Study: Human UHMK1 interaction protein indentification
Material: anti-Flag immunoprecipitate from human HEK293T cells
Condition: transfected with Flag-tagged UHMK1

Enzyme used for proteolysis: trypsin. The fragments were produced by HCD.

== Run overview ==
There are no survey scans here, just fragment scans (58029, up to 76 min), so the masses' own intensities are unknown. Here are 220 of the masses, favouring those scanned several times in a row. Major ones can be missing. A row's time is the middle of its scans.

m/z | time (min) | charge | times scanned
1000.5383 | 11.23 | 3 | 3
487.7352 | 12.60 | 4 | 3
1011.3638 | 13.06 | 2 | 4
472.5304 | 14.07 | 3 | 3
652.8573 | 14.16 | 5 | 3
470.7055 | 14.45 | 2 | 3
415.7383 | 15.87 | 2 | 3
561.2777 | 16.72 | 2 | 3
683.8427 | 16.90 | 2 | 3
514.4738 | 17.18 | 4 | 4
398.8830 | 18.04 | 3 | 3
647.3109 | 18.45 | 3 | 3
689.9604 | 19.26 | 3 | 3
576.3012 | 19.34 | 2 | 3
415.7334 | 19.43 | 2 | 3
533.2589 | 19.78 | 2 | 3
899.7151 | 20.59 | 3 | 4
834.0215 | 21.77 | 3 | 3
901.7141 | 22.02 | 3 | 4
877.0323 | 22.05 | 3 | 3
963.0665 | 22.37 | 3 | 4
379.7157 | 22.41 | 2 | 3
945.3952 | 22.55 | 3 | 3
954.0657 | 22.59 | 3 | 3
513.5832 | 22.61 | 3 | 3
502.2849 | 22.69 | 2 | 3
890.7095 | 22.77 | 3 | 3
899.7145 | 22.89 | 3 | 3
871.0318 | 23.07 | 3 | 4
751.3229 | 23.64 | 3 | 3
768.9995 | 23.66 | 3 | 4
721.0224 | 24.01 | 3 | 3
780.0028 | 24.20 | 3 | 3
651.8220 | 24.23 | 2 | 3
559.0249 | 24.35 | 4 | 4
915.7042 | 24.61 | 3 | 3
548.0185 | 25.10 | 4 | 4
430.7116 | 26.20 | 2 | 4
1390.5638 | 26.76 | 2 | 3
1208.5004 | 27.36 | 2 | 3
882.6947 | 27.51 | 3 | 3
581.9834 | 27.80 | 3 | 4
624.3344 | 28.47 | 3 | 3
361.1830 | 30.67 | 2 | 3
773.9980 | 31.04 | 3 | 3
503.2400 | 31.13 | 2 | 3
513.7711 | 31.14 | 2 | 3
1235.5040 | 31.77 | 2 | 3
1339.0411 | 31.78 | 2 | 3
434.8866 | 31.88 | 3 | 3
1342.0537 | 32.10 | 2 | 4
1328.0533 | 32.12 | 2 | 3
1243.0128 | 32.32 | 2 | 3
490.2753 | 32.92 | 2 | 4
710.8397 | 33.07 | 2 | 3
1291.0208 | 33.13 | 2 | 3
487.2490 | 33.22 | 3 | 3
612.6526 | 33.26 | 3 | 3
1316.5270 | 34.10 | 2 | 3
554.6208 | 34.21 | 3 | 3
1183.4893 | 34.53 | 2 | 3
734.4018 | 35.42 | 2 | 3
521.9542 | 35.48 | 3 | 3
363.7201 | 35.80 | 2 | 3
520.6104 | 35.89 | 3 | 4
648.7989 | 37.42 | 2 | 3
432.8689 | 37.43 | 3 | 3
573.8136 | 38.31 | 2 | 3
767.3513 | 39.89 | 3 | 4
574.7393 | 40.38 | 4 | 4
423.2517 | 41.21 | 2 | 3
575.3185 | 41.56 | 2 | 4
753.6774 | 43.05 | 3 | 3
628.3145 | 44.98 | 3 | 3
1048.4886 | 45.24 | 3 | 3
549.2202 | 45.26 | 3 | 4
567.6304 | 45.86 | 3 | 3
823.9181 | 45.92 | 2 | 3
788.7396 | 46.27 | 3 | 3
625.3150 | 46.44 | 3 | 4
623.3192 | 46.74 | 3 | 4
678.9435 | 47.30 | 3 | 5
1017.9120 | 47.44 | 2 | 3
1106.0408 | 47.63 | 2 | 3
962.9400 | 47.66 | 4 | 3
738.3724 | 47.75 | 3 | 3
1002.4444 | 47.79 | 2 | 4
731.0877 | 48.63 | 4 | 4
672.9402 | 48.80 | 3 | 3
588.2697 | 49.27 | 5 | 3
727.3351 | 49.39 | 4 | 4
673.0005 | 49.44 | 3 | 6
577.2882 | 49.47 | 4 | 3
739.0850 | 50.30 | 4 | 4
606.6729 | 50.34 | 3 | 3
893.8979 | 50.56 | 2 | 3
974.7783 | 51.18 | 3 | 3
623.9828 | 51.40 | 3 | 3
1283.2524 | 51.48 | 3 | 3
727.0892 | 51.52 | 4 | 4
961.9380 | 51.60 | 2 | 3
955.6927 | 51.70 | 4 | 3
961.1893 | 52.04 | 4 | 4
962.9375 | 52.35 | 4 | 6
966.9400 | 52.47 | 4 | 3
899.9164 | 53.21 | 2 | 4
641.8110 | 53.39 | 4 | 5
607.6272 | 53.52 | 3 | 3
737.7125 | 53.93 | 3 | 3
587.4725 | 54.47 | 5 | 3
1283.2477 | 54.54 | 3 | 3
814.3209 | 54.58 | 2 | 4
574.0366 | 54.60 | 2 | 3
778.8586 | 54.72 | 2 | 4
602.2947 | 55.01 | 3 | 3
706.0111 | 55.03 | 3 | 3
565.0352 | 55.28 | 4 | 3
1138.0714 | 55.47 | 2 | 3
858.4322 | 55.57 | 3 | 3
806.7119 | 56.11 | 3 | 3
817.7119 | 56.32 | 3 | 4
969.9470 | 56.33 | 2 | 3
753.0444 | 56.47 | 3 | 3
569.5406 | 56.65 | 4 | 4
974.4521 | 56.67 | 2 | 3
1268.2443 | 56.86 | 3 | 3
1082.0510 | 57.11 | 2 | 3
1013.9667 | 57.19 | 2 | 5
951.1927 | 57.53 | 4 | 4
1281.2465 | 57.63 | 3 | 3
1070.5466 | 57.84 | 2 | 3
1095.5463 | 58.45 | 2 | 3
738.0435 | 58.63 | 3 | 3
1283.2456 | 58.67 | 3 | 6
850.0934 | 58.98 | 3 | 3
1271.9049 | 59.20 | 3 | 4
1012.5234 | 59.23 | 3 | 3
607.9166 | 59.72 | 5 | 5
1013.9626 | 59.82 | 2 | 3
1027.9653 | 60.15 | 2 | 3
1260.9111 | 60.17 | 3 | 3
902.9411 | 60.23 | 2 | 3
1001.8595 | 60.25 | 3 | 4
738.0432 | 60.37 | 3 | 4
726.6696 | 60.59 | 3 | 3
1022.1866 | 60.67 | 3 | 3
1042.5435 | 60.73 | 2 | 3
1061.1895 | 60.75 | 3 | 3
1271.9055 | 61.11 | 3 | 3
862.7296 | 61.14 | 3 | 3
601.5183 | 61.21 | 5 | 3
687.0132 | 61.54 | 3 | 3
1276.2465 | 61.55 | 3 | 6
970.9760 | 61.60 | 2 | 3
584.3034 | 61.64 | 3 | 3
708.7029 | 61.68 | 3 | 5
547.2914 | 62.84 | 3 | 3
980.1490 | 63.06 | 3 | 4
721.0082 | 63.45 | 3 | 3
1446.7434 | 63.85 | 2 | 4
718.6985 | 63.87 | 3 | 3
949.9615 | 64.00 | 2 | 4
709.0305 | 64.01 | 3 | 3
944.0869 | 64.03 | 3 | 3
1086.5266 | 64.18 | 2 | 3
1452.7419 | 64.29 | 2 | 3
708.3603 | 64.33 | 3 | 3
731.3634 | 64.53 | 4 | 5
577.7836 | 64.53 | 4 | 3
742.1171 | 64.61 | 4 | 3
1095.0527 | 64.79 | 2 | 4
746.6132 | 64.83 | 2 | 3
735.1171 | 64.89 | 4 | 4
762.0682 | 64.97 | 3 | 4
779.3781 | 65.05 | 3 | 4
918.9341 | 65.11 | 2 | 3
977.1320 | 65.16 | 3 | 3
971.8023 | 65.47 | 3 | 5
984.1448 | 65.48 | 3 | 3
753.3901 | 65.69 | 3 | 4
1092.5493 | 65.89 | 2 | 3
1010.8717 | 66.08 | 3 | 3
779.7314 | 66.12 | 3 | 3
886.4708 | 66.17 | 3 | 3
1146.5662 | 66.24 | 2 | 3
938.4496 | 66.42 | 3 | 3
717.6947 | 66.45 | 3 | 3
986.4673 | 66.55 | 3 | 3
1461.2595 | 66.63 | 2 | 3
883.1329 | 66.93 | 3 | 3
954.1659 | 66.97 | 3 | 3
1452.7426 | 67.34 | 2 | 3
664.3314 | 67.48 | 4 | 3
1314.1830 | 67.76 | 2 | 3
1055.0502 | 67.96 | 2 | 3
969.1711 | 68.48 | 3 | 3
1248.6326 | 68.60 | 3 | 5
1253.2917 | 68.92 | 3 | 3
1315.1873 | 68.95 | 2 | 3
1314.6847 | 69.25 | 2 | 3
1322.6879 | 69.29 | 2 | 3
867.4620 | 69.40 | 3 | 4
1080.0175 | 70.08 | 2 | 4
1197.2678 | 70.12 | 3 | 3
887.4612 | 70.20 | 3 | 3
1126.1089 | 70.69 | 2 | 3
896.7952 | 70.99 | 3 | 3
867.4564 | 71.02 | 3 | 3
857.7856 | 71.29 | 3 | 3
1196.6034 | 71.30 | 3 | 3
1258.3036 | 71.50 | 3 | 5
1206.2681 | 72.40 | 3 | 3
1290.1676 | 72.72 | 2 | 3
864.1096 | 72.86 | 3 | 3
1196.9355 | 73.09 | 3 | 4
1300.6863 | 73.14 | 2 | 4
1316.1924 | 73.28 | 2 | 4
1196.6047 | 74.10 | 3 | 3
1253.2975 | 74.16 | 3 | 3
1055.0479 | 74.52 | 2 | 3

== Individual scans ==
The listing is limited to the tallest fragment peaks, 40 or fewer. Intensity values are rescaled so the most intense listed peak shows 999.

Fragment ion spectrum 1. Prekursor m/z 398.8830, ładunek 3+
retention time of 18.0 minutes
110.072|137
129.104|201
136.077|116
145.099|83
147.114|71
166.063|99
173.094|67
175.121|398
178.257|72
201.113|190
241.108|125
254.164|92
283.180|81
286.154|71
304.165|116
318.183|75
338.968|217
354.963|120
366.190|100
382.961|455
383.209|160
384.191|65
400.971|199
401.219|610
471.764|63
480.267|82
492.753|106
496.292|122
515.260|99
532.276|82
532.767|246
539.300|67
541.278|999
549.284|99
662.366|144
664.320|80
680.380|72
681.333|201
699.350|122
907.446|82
Explained peaks:
175.121 → y1+ +R
304.165 → y2+ +E
401.219 → y3+ +P
201.113 → y3++
515.260 → y4+ +N
699.350 → y6+ +PS
492.753 → y8++ +RE
541.278 → y9++ +P
496.292 → b4+
680.380 → b6+ +PS
286.154 → y2-H2O+
383.209 → y3-H2O+
384.191 → y3-NH3+
681.333 → y6-H2O+
532.276 → y9-H2O++
532.767 → y9-NH3++
662.366 → b6-H2O+
254.164 → internal PR
Rank 1: LPREPSNPER, secure, 99%
Protein: Eukaryotic translation initiation factor 4B (EIF4B, P23588)

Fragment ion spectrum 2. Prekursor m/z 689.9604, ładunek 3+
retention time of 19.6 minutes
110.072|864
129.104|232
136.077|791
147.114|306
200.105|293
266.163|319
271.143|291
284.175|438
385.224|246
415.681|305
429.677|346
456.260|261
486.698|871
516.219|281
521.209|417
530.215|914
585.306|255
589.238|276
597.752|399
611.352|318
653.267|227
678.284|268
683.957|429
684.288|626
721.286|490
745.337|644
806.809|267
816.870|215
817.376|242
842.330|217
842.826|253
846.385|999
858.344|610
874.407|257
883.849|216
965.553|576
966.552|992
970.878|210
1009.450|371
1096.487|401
Explained peaks:
147.114 → y1+ +K
284.175 → y2+ +H
385.224 → y3+ +T
456.260 → y4+ +A
585.306 → y5+ +E
745.337 → y6+ +C(cam)
846.385 → y7+ +T
1009.450 → y8+ +Y
1096.487 → y9+ +S
816.870 → y13++
721.286 → b5+
858.344 → b6+ +H
429.677 → b6++
486.698 → b7++ +N
530.215 → b8++ +S
806.809 → b12++
842.330 → b13++ +A
129.104 → y1-H2O+
266.163 → y2-H2O+
521.209 → b8-H2O++
653.267 → b10-H2O++
883.849 → b14-H2O++
683.957 → p-H2O+++
684.288 → p-NH3+++
110.072 → Imm-H
136.077 → Imm-Y
817.376 → y13++ isotope
842.826 → b13++ isotope
Rank 1: (fo)-DEYERHNSYTC(cam)EATHK, probable, 90%

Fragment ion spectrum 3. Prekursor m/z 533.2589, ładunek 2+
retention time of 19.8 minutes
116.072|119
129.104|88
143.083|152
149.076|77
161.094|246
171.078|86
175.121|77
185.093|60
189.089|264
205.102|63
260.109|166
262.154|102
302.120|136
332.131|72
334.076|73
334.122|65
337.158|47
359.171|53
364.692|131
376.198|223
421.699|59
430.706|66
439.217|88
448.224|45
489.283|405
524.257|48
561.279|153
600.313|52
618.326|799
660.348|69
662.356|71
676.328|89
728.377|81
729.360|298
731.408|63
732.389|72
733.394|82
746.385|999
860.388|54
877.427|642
Explained peaks:
175.121 → y1+ +R
262.154 → y2+ +S
376.198 → y3+ +N
489.283 → y4+ +L
618.326 → y5+ +E
746.385 → y6+ +Q
877.427 → y7+ +M
439.217 → y7++
189.089 → b2+ +ST
359.171 → y3-NH3+
600.313 → y5-H2O+
728.377 → y6-H2O+
729.360 → y6-NH3+
364.692 → y6-H2O++
430.706 → y7-NH3++
171.078 → b2-H2O+
302.120 → b3-H2O+
161.094 → a2+
524.257 → p-H2O++
260.109 → internal MQ
Rank 1: STMQELNSR, secure, 99%
Protein: Keratin, type I cytoskeletal 9 (KRT9, P35527) (or a close relative), a common contaminant

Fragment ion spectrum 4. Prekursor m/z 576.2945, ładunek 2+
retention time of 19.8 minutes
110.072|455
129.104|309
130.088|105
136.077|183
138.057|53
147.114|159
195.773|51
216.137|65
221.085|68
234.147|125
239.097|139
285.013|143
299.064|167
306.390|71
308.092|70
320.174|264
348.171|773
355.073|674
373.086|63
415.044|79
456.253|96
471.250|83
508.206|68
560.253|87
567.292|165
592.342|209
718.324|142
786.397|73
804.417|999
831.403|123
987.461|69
Explained peaks:
147.114 → y1+ +K
234.147 → y2+ +S
592.342 → y6+
804.417 → y8+ +PD
348.171 → b3+ +(pyro)-QVH
560.253 → b5+ +PD
718.324 → b7+ +TG
831.403 → b8+ +I
129.104 → y1-H2O+
130.088 → y1-NH3+
216.137 → y2-H2O+
987.461 → b10-H2O+
320.174 → a3+
567.292 → p-H2O++
110.072 → Imm-H
Rank 1: (pyro)-QVHPDTGISSK, secure, 99%
Protein: Histone H2B type 1-D (H2BC5, P58876) (or a close relative)

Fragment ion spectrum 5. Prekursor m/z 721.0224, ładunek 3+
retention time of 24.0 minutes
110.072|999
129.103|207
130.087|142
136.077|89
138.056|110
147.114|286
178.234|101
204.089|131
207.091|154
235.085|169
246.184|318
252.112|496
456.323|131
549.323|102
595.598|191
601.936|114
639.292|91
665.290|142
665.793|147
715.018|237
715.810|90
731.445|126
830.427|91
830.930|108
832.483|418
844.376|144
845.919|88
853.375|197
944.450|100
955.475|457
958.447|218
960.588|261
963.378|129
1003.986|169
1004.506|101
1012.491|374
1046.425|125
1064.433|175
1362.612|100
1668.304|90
Explained peaks:
147.114 → y1+ +K
246.184 → y2+ +V
456.323 → y4+ +PI
731.445 → y7+ +STS
832.483 → y8+ +T
960.588 → y9+ +K
549.323 → y10++ +H
830.427 → y15++
955.475 → y17++ +SY
1012.491 → y18++ +N
252.112 → b2+ +HN
963.378 → b8+
1064.433 → b9+ +T
665.290 → b11++ +HK
715.810 → b12++ +T
853.375 → b15++ +STS
958.447 → b17++ +PI
129.103 → y1-H2O+
130.087 → y1-NH3+
1003.986 → y18-NH3++
235.085 → b2-NH3+
1046.425 → b9-H2O+
844.376 → b15-H2O++
715.018 → p-H2O+++
110.072 → Imm-H
136.077 → Imm-Y
665.793 → b11++ isotope
830.930 → y15++ isotope
Rank 1: HNSYTC(cam)EATHKTSTSPIVK, secure, 99%

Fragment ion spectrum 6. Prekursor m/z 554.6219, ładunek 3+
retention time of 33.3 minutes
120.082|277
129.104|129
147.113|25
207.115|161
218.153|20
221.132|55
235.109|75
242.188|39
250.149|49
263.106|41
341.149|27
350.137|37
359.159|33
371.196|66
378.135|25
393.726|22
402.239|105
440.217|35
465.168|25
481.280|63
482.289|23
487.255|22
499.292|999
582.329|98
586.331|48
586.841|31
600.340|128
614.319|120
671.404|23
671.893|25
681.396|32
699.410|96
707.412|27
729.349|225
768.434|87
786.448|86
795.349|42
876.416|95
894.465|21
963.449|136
Explained peaks:
147.113 → y1+ +K
218.153 → y2+ +A
402.239 → y4+ +PS
614.319 → y6+ +DP
729.349 → y7+ +D
876.416 → y8+ +F
963.449 → y9+ +S
242.188 → b2+ +LK
499.292 → b5+ +GEA
250.149 → b5++
600.340 → b6+ +T
699.410 → b7+ +V
786.448 → b8+ +S
393.726 → b8++
129.104 → y1-H2O+
481.280 → b5-H2O+
582.329 → b6-H2O+
681.396 → b7-H2O+
768.434 → b8-H2O+
207.115 → internal SF-CO
235.109 → internal SF
263.106 → internal FD
350.137 → internal SFD
359.159 → internal GEAT
378.135 → internal FDD
465.168 → internal SFDD
120.082 → Imm-F
Rank 1: LKGEATVSFDDPPSAK, secure, 99%
Protein: RNA-binding protein FUS (FUS, P35637)

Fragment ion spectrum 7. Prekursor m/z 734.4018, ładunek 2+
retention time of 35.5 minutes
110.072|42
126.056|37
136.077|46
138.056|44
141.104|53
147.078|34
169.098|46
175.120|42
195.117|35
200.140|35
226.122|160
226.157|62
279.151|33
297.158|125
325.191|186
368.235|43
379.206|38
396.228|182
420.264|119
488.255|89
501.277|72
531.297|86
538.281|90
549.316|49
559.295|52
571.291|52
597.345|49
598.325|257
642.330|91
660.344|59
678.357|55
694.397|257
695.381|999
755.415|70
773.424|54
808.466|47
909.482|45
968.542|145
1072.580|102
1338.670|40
Explained peaks:
147.078 → y1+ +Q
501.277 → y4+ +PKE
598.325 → y5+ +P
695.381 → y6+ +P
808.466 → y7+ +I
1072.580 → y9+ +YT
169.098 → b2+ +AP
297.158 → b3+ +Q
396.228 → b4+ +V
559.295 → b5+ +Y
660.344 → b6+ +T
773.424 → b7+ +I
678.357 → y6-NH3+
279.151 → b3-H2O+
379.206 → b4-NH3+
642.330 → b6-H2O+
755.415 → b7-H2O+
141.104 → a2+
368.235 → a4+
531.297 → a5+
195.117 → internal PP
226.122 → internal PQ
226.157 → internal PK
325.191 → internal PQV
420.264 → internal PPPK
488.255 → internal PQVY
136.077 → Imm-Y
Rank 1: APQVYTIPPPKEQ, secure, 99%

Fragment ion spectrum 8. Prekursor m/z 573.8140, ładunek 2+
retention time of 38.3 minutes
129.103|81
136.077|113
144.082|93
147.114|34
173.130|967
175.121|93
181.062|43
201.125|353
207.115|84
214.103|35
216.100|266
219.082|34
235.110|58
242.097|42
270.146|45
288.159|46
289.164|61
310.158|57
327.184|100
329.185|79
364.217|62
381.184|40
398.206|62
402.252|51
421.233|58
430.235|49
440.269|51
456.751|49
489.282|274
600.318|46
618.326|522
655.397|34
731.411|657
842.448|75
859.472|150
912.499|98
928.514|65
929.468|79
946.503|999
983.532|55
Explained peaks:
175.121 → y1+ +R
289.164 → y2+ +N
402.252 → y3+ +L
489.282 → y4+ +S
618.326 → y5+ +E
731.411 → y6+ +L
859.472 → y7+ +Q
430.235 → y7++
946.503 → y8+ +S
201.125 → b2+ +SI
288.159 → b3+ +S
600.318 → y5-H2O+
842.448 → y7-NH3+
421.233 → y7-H2O++
929.468 → y8-NH3+
270.146 → b3-H2O+
398.206 → b4-H2O+
173.130 → a2+
216.100 → internal SQ
329.185 → internal ISQ
Rank 1: SISQLESLNR, secure, 99%
Protein: Rho-associated protein kinase 1 (ROCK1, Q13464)

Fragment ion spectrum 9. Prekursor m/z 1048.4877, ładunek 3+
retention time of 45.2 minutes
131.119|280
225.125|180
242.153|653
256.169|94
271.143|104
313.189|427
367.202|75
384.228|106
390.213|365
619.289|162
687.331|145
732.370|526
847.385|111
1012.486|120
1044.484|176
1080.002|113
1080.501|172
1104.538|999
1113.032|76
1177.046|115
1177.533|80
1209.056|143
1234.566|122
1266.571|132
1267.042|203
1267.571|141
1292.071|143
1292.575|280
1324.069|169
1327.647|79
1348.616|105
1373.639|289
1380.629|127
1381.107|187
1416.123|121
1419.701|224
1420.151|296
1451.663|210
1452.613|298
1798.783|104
Explained peaks:
390.213 → y4+
619.289 → y7+ +GGD
732.370 → y8+ +L
847.385 → y9+ +D
1104.538 → y12+ +GSL
1373.639 → y15+ +PGN(deam)
687.331 → y15++
1044.484 → y22++
1080.002 → y23++ +A
1209.056 → y25++ +EE
1266.571 → y26++ +D
1324.069 → y27++ +D
1380.629 → y28++ +L
1416.123 → y29++ +A
1451.663 → y30++ +A
242.153 → b2+ +LQ
313.189 → b3+ +A
384.228 → b4+ +A
1012.486 → y22-CH4SO++
1177.046 → y25-CH4SO++
1234.566 → y26-CH4SO++
1292.071 → y27-CH4SO++
1348.616 → y28-CH4SO++
225.125 → b2-NH3+
367.202 → b4-NH3+
256.169 → internal AAL
271.143 → internal QAA
1080.501 → y23++ isotope
1292.575 → y27-CH4SO++ isotope
Rank 1: LQAALDDEEAGGRPAM(ox)EPGN(deam)GSLDLGGDSAGR, probable, 90%
Protein: Heterogeneous nuclear ribonucleoprotein U (HNRNPU, Q00839)

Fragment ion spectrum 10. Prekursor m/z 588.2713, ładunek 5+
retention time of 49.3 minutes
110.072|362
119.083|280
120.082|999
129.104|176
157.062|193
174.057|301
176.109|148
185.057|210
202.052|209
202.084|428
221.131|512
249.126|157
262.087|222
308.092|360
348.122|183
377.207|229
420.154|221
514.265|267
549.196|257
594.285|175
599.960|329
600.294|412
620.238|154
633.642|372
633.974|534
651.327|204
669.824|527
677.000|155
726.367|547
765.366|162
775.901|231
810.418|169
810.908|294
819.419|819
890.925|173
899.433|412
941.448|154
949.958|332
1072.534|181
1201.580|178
Explained peaks:
377.207 → y3+ +TEK
514.265 → y4+ +H
651.327 → y5+ +H
765.366 → y6+ +N
1072.534 → y9+ +GLH
1201.580 → y10+ +E
669.824 → y11++ +H
726.367 → y12++ +L
775.901 → y13++ +V
819.419 → y14++ +S
899.433 → y15++ +C(cam)
599.960 → y15+++
949.958 → y16++ +T
633.642 → y16+++
202.084 → b2+ +SN
420.154 → b3+ +W(diox)
549.196 → b4+ +E
620.238 → b5+ +A
129.104 → y1-H2O+
249.126 → y4-NH3++
810.418 → y14-H2O++
810.908 → y14-NH3++
890.925 → y15-NH3++
941.448 → y16-NH3++
185.057 → b2-NH3+
262.087 → internal TC(cam)
348.122 → internal W(diox)E
110.072 → Imm-H
120.082 → Imm-F
600.294 → y15+++ isotope
633.974 → y16+++ isotope
Rank 1: SNW(diox)EAGNTFTC(cam)SVLHEGLHNHHTEK, probable, 90%

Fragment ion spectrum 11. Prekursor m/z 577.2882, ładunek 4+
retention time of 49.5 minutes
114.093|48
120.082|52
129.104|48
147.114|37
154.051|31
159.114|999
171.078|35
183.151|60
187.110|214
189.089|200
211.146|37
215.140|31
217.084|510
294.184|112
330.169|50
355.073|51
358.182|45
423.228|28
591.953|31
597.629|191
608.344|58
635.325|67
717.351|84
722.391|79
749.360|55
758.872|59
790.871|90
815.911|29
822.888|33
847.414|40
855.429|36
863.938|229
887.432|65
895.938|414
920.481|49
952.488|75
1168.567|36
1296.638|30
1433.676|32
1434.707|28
Explained peaks:
147.114 → y1+ +K
294.184 → y2+ +F
423.228 → y3+ +E
608.344 → y5+ +GK
722.391 → y6+ +N
1168.567 → y9+ +DW(diox)L
1296.638 → y10+ +Q
717.351 → y11++ +H
790.871 → y12++ +M(ox)
847.414 → y13++ +I
895.938 → y14++ +P
597.629 → y14+++
952.488 → y15++ +L
635.325 → y15+++
187.110 → b2+ +SV
129.104 → y1-H2O+
758.872 → y12-CH4SO++
863.938 → y14-CH4SO++
887.432 → y14-NH3++
920.481 → y15-CH4SO++
855.429 → b8-H2O+
159.114 → a2+
183.151 → internal LP-CO
189.089 → internal SE-CO
211.146 → internal LP
217.084 → internal SE
330.169 → internal SEL
358.182 → internal PIM(ox)
120.082 → Imm-F
Rank 1: SVSELPIM(ox)HQDW(diox)LNGKEFK, probable, 85% / other, outside chance, 15%

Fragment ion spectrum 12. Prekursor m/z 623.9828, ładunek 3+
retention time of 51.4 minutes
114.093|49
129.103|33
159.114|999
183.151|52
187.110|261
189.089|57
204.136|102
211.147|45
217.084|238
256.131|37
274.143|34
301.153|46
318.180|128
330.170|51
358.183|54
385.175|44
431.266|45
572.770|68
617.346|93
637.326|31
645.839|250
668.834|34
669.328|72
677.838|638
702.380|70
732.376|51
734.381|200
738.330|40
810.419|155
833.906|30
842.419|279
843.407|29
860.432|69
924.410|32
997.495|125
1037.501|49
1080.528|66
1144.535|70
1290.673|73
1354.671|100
Compared with scan 11, the neutral mass is about 436.20 Da lighter. Recurring here: scan 11's b2+. Shifted by that mass, divided by the ion's charge: scan 11's y9+ to 732.376 (y6+ here), y10+ to 860.432 (y7+ here), y12++ to 572.770 (y9++ here), y14++ to 677.838 (y11++ here), y15++ to 734.381 (y12++ here).
Explained peaks:
204.136 → y2+ +GK
318.180 → y3+ +N
431.266 → y4+ +L
617.346 → y5+ +W
732.376 → y6+ +D
860.432 → y7+ +Q
997.495 → y8+ +H
1144.535 → y9+ +M(ox)
572.770 → y9++
1354.671 → y11+ +PI
677.838 → y11++
734.381 → y12++ +L
842.419 → y14++ +SE
187.110 → b2+ +SV
274.143 → b3+ +S
833.906 → b14++
129.103 → y1-H2O+
301.153 → y3-NH3+
843.407 → y7-NH3+
1080.528 → y9-CH4SO+
1290.673 → y11-CH4SO+
645.839 → y11-CH4SO++
668.834 → y11-H2O++
669.328 → y11-NH3++
702.380 → y12-CH4SO++
810.419 → y14-CH4SO++
256.131 → b3-H2O+
385.175 → b4-H2O+
159.114 → a2+
183.151 → internal LP-CO
189.089 → internal SE-CO
211.147 → internal LP
217.084 → internal SE
330.170 → internal SEL
358.183 → internal PIM(ox)
738.330 → internal PIM(ox)HQD
Rank 1: SVSELPIM(ox)HQDWLNGK, secure, 99%

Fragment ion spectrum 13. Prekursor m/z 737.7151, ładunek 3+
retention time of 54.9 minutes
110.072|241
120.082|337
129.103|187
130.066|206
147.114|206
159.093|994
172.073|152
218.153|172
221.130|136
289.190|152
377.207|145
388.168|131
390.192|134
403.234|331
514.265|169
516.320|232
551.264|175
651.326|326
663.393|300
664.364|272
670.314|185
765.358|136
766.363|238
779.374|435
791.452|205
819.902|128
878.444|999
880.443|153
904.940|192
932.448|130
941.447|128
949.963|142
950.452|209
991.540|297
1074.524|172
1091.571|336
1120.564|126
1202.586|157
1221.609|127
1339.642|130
Explained peaks:
147.114 → y1+ +K
218.153 → y2+ +A
289.190 → y3+ +A
403.234 → y4+ +N
516.320 → y5+ +I
663.393 → y6+ +F
791.452 → y7+ +Q
1091.571 → y10+ +GNE
551.264 → b5+
779.374 → b7+ +ID
390.192 → b7++
878.444 → b8+ +V
991.540 → b9+ +L
1120.564 → b10+ +E
904.940 → b16++
129.103 → y1-H2O+
1074.524 → y10-NH3+
1202.586 → y11-H2O+
766.363 → b14-NH3++
172.073 → internal GN
110.072 → Imm-H
120.082 → Imm-F
Rank 1: LGEHNIDVLEGNEQFINAAK, secure, 99%
Protein: Trypsin (P00761, Sus scrofa), a common contaminant

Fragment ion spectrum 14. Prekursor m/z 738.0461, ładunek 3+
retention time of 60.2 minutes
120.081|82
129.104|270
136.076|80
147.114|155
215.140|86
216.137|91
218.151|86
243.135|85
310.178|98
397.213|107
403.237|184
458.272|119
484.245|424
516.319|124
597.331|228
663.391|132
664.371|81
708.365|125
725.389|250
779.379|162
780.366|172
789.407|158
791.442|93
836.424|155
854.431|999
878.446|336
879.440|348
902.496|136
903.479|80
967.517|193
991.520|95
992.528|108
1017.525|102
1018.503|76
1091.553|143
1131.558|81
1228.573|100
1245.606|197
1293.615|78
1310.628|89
Explained peaks:
147.114 → y1+ +K
310.178 → y2+ +Y
397.213 → y3+ +S
484.245 → y4+ +S
597.331 → y5+ +I
725.389 → y6+ +Q
854.431 → y7+ +E
967.517 → y8+ +I
1310.628 → y11+ +DNN
216.137 → b2+ +SK
458.272 → b4+ +EL
789.407 → b7+ +TTE
902.496 → b8+ +I
1017.525 → b9+ +D
1131.558 → b10+ +N
1245.606 → b11+ +N
129.104 → y1-H2O+
708.365 → y6-NH3+
836.424 → y7-H2O+
1293.615 → y11-NH3+
1228.573 → b11-NH3+
215.140 → internal LT
243.135 → internal EL
136.076 → Imm-Y
Rank 1: SKELTTEIDNNIEQISSYK, secure, 99%
Protein: Keratin, type I cytoskeletal 10 (KRT10, P13645) (or a close relative), a common contaminant

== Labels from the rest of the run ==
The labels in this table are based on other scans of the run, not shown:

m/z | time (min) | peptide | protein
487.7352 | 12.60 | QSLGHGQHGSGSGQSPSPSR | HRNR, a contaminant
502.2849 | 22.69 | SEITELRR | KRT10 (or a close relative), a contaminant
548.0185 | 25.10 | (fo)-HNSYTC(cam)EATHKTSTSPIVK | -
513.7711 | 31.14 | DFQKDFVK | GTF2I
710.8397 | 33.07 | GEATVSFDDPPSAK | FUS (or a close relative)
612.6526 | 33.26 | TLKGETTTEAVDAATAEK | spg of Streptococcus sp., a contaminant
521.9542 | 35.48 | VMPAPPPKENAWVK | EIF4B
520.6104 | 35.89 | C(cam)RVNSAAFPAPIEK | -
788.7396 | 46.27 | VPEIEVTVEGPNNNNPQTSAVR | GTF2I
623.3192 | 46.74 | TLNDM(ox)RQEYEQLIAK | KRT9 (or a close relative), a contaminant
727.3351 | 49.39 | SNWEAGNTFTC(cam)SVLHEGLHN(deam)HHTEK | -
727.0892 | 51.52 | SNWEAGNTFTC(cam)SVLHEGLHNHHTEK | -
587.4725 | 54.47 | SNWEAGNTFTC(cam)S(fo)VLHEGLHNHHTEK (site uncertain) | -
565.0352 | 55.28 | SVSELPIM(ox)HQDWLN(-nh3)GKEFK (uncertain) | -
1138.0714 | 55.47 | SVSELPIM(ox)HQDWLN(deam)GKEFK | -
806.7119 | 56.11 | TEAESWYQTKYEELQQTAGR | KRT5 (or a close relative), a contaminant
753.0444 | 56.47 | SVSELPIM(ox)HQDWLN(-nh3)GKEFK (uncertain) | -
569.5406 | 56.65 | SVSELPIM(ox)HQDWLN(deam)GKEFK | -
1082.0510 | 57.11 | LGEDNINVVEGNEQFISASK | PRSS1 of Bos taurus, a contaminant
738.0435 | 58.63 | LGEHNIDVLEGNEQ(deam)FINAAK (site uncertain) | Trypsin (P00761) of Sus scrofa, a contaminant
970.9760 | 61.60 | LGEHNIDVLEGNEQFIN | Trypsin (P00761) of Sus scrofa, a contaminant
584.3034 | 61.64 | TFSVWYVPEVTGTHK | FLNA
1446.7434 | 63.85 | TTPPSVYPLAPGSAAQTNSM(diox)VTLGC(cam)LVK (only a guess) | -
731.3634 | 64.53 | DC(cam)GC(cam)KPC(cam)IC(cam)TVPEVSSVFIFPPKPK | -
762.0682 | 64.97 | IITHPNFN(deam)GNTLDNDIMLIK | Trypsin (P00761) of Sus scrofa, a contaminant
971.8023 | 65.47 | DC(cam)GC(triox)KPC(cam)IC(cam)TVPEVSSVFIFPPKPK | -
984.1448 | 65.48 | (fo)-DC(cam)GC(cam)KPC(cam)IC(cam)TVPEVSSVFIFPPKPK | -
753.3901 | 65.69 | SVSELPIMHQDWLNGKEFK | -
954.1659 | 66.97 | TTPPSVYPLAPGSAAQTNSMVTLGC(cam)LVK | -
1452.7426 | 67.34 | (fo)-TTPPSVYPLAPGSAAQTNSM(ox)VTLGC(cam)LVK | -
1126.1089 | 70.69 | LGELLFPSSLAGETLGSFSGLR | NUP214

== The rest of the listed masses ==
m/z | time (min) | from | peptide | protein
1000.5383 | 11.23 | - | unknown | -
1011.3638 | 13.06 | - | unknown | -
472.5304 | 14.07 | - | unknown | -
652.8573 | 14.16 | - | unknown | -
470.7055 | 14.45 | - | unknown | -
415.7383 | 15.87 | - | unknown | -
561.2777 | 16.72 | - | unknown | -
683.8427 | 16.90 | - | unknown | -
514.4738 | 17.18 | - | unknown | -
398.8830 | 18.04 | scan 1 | LPREPSNPER | EIF4B
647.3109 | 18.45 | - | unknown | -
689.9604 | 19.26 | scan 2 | (fo)-DEYERHNSYTC(cam)EATHK | -
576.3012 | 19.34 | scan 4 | (pyro)-QVHPDTGISSK | H2BC5 (or a close relative)
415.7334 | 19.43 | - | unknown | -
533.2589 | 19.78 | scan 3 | STMQELNSR | KRT9 (or a close relative), a contaminant
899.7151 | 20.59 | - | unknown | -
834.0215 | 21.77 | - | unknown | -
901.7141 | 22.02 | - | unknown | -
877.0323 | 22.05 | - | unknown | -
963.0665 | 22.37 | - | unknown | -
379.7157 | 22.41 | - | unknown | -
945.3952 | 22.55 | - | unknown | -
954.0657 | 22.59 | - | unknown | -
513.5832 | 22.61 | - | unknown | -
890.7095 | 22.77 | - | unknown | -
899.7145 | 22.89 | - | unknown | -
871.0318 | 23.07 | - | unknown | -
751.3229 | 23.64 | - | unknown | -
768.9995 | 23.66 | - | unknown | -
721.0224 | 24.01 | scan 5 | HNSYTC(cam)EATHKTSTSPIVK | -
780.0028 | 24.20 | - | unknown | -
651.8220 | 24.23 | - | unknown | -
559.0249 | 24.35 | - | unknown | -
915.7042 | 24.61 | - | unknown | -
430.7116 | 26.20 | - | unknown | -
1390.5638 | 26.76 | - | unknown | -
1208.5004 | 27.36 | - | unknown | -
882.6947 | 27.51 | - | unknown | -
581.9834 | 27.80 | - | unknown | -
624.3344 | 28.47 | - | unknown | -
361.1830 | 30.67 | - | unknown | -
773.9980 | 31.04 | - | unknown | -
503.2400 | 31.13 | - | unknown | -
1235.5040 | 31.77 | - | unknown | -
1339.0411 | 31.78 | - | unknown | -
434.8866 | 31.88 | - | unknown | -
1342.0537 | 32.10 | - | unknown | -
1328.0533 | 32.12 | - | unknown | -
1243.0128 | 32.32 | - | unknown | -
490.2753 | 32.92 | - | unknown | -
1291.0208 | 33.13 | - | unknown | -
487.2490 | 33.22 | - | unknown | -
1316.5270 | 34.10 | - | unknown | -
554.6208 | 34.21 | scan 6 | LKGEATVSFDDPPSAK | FUS
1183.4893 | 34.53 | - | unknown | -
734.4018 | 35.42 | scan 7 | APQVYTIPPPKEQ | -
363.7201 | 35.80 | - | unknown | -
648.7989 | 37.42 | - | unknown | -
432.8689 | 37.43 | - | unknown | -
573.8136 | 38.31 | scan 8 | SISQLESLNR | ROCK1
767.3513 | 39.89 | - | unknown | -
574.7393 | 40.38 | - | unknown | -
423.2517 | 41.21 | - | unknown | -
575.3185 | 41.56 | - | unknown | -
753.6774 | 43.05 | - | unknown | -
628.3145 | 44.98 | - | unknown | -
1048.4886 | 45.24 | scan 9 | LQAALDDEEAGGRPAM(ox)EPGN(deam)GSLDLGGDSAGR | HNRNPU
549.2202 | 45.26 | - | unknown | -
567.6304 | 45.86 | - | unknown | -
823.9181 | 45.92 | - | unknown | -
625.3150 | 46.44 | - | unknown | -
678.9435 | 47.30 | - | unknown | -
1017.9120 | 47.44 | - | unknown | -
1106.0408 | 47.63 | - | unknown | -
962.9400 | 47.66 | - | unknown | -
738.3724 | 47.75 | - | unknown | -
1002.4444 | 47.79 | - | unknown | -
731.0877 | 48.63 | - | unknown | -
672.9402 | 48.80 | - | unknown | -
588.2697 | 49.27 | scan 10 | SNW(diox)EAGNTFTC(cam)SVLHEGLHNHHTEK | -
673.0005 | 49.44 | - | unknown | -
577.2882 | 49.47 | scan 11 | SVSELPIM(ox)HQDW(diox)LNGKEFK | -
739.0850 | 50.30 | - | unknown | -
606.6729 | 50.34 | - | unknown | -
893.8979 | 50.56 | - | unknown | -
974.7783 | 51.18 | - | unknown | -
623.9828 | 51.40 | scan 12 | SVSELPIM(ox)HQDWLNGK | -
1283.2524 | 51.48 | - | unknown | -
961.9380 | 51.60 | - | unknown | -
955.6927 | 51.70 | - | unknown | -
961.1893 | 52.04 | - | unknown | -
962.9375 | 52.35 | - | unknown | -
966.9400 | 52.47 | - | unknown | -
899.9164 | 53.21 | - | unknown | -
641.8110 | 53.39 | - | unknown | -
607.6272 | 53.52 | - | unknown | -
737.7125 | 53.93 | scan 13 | LGEHNIDVLEGNEQFINAAK | Trypsin (P00761) of Sus scrofa, a contaminant
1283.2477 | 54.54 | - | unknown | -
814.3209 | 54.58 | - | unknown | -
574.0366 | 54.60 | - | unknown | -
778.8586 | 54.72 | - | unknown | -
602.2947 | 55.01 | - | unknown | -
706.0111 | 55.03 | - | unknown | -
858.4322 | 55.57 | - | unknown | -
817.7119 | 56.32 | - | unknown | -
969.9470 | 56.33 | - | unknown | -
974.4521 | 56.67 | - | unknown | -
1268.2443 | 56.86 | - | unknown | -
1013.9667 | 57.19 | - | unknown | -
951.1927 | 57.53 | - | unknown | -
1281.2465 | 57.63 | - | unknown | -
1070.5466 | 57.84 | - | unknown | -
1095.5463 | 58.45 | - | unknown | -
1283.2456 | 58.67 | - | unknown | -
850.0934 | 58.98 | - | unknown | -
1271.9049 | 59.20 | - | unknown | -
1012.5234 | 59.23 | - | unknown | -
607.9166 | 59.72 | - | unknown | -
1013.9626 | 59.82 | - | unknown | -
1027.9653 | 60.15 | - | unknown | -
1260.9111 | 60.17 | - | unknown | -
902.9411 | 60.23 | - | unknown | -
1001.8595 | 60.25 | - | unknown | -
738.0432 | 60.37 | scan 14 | SKELTTEIDNNIEQISSYK | KRT10 (or a close relative), a contaminant
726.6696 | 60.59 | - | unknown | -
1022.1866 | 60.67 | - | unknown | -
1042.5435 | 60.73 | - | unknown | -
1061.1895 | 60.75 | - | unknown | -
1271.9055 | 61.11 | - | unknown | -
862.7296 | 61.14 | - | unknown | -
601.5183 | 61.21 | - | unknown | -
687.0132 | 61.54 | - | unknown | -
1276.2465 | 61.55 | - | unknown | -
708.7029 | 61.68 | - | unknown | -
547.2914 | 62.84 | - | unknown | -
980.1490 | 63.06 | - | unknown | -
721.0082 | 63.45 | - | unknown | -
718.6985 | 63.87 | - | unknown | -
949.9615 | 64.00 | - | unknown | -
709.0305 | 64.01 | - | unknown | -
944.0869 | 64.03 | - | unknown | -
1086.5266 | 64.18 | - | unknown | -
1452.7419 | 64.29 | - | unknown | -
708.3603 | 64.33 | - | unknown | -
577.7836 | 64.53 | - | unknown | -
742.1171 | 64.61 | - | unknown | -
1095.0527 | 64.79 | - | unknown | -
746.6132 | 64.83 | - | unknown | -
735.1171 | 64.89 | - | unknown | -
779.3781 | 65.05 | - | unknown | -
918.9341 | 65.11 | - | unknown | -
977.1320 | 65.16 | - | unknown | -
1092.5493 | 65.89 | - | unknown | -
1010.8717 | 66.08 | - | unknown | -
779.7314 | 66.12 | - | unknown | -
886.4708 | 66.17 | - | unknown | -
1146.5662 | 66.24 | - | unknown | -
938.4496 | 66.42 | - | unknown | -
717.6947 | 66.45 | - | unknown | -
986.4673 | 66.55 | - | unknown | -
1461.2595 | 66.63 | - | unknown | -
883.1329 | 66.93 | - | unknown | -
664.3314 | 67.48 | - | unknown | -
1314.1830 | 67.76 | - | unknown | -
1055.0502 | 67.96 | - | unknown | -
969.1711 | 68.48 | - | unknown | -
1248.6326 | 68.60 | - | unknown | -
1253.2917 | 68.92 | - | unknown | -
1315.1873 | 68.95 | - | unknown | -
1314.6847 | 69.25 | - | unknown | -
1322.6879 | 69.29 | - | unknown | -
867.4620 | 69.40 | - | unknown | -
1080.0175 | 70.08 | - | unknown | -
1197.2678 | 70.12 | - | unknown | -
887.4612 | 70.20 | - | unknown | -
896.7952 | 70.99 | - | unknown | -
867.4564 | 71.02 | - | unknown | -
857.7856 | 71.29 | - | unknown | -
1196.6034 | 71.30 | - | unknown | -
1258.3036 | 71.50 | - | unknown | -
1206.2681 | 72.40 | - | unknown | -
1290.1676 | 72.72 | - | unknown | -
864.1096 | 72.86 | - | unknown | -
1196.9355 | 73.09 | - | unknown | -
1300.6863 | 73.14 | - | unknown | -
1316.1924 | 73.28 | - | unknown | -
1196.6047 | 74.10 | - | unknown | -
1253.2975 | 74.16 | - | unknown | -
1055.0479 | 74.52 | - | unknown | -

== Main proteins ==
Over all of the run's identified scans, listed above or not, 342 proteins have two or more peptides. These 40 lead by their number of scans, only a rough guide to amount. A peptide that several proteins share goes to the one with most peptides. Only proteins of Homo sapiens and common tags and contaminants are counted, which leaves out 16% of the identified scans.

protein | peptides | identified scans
Keratin, type II cytoskeletal 1 (KRT1, P04264), a common contaminant | 63 | 169
Myosin-9 (MYH9, P35579) | 91 | 156
Kinesin-like protein KIF11 (KIF11, P52732) | 72 | 129
Eukaryotic translation initiation factor 3 subunit A (EIF3A, Q14152) | 77 | 116
Trypsin (P00761, Sus scrofa), a common contaminant | 30 | 113
Myosin-10 (MYH10, P35580) | 71 | 107
General transcription factor II-I (GTF2I, P78347) | 61 | 104
Filamin-A (FLNA, P21333) | 75 | 100
Keratin, type I cytoskeletal 10 (KRT10, P13645), a common contaminant | 43 | 88
Keratin, type II cytoskeletal 2 epidermal (KRT2, P35908), a common contaminant | 46 | 85
DNA-dependent protein kinase catalytic subunit (PRKDC, P78527) | 72 | 82
Keratin, type I cytoskeletal 9 (KRT9, P35527), a common contaminant | 34 | 76
Pre-mRNA-processing-splicing factor 8 (PRPF8, Q6P2Q9) | 49 | 61
DNA-directed RNA polymerase II subunit RPB1 (POLR2A, P24928) | 43 | 61
Splicing factor 3B subunit 1 (SF3B1, O75533) | 42 | 61
Heterogeneous nuclear ribonucleoprotein U (HNRNPU, Q00839) | 35 | 60
Fatty acid synthase (FASN, P49327) | 47 | 57
RNA-binding protein FUS (FUS, P35637) | 14 | 47
Eukaryotic translation initiation factor 4 gamma 1 (EIF4G1, Q04637) | 28 | 43
U5 small nuclear ribonucleoprotein 200 kDa helicase (SNRNP200, O75643) | 32 | 41
Desmoplakin (DSP, P15924) | 37 | 39
Nucleoprotein TPR (TPR, P12270) | 34 | 39
SCY1-like protein 2 (SCYL2, Q6P3W7) | 26 | 38
THO complex subunit 4 (ALYREF, Q86V81) | 15 | 37
Albumin (ALB, P02769, Bos taurus), a common contaminant | 24 | 36
Eukaryotic translation initiation factor 4B (EIF4B, P23588) | 21 | 35
Rho-associated protein kinase 1 (ROCK1, Q13464) | 28 | 34
Vimentin (VIM, P08670) | 25 | 33
E3 SUMO-protein ligase RanBP2 (RANBP2, P49792) | 30 | 32
Protein arginine N-methyltransferase 5 (PRMT5, O14744) | 21 | 31
ATP-dependent RNA helicase A (DHX9, Q08211) | 28 | 30
Structural maintenance of chromosomes protein 2 (SMC2, O95347) | 26 | 30
RNA-binding protein 10 (RBM10, P98175) | 26 | 30
Keratin, type II cytoskeletal 5 (KRT5, P13647), a common contaminant | 26 | 29
Elongation factor 1-gamma (EEF1G, P26641) | 17 | 28
Protein phosphatase 1B (PPM1B, O75688) | 16 | 28
Alpha-S1-casein (CSN1S1, P02662, Bos taurus), a common contaminant | 12 | 28
Actin, cytoplasmic 2 (ACTG1, P63261) | 15 | 27
Elongation factor 1-alpha 1 (EEF1A1, P68104) (or a close relative) | 15 | 27
Nucleolin (NCL, P19338) | 20 | 26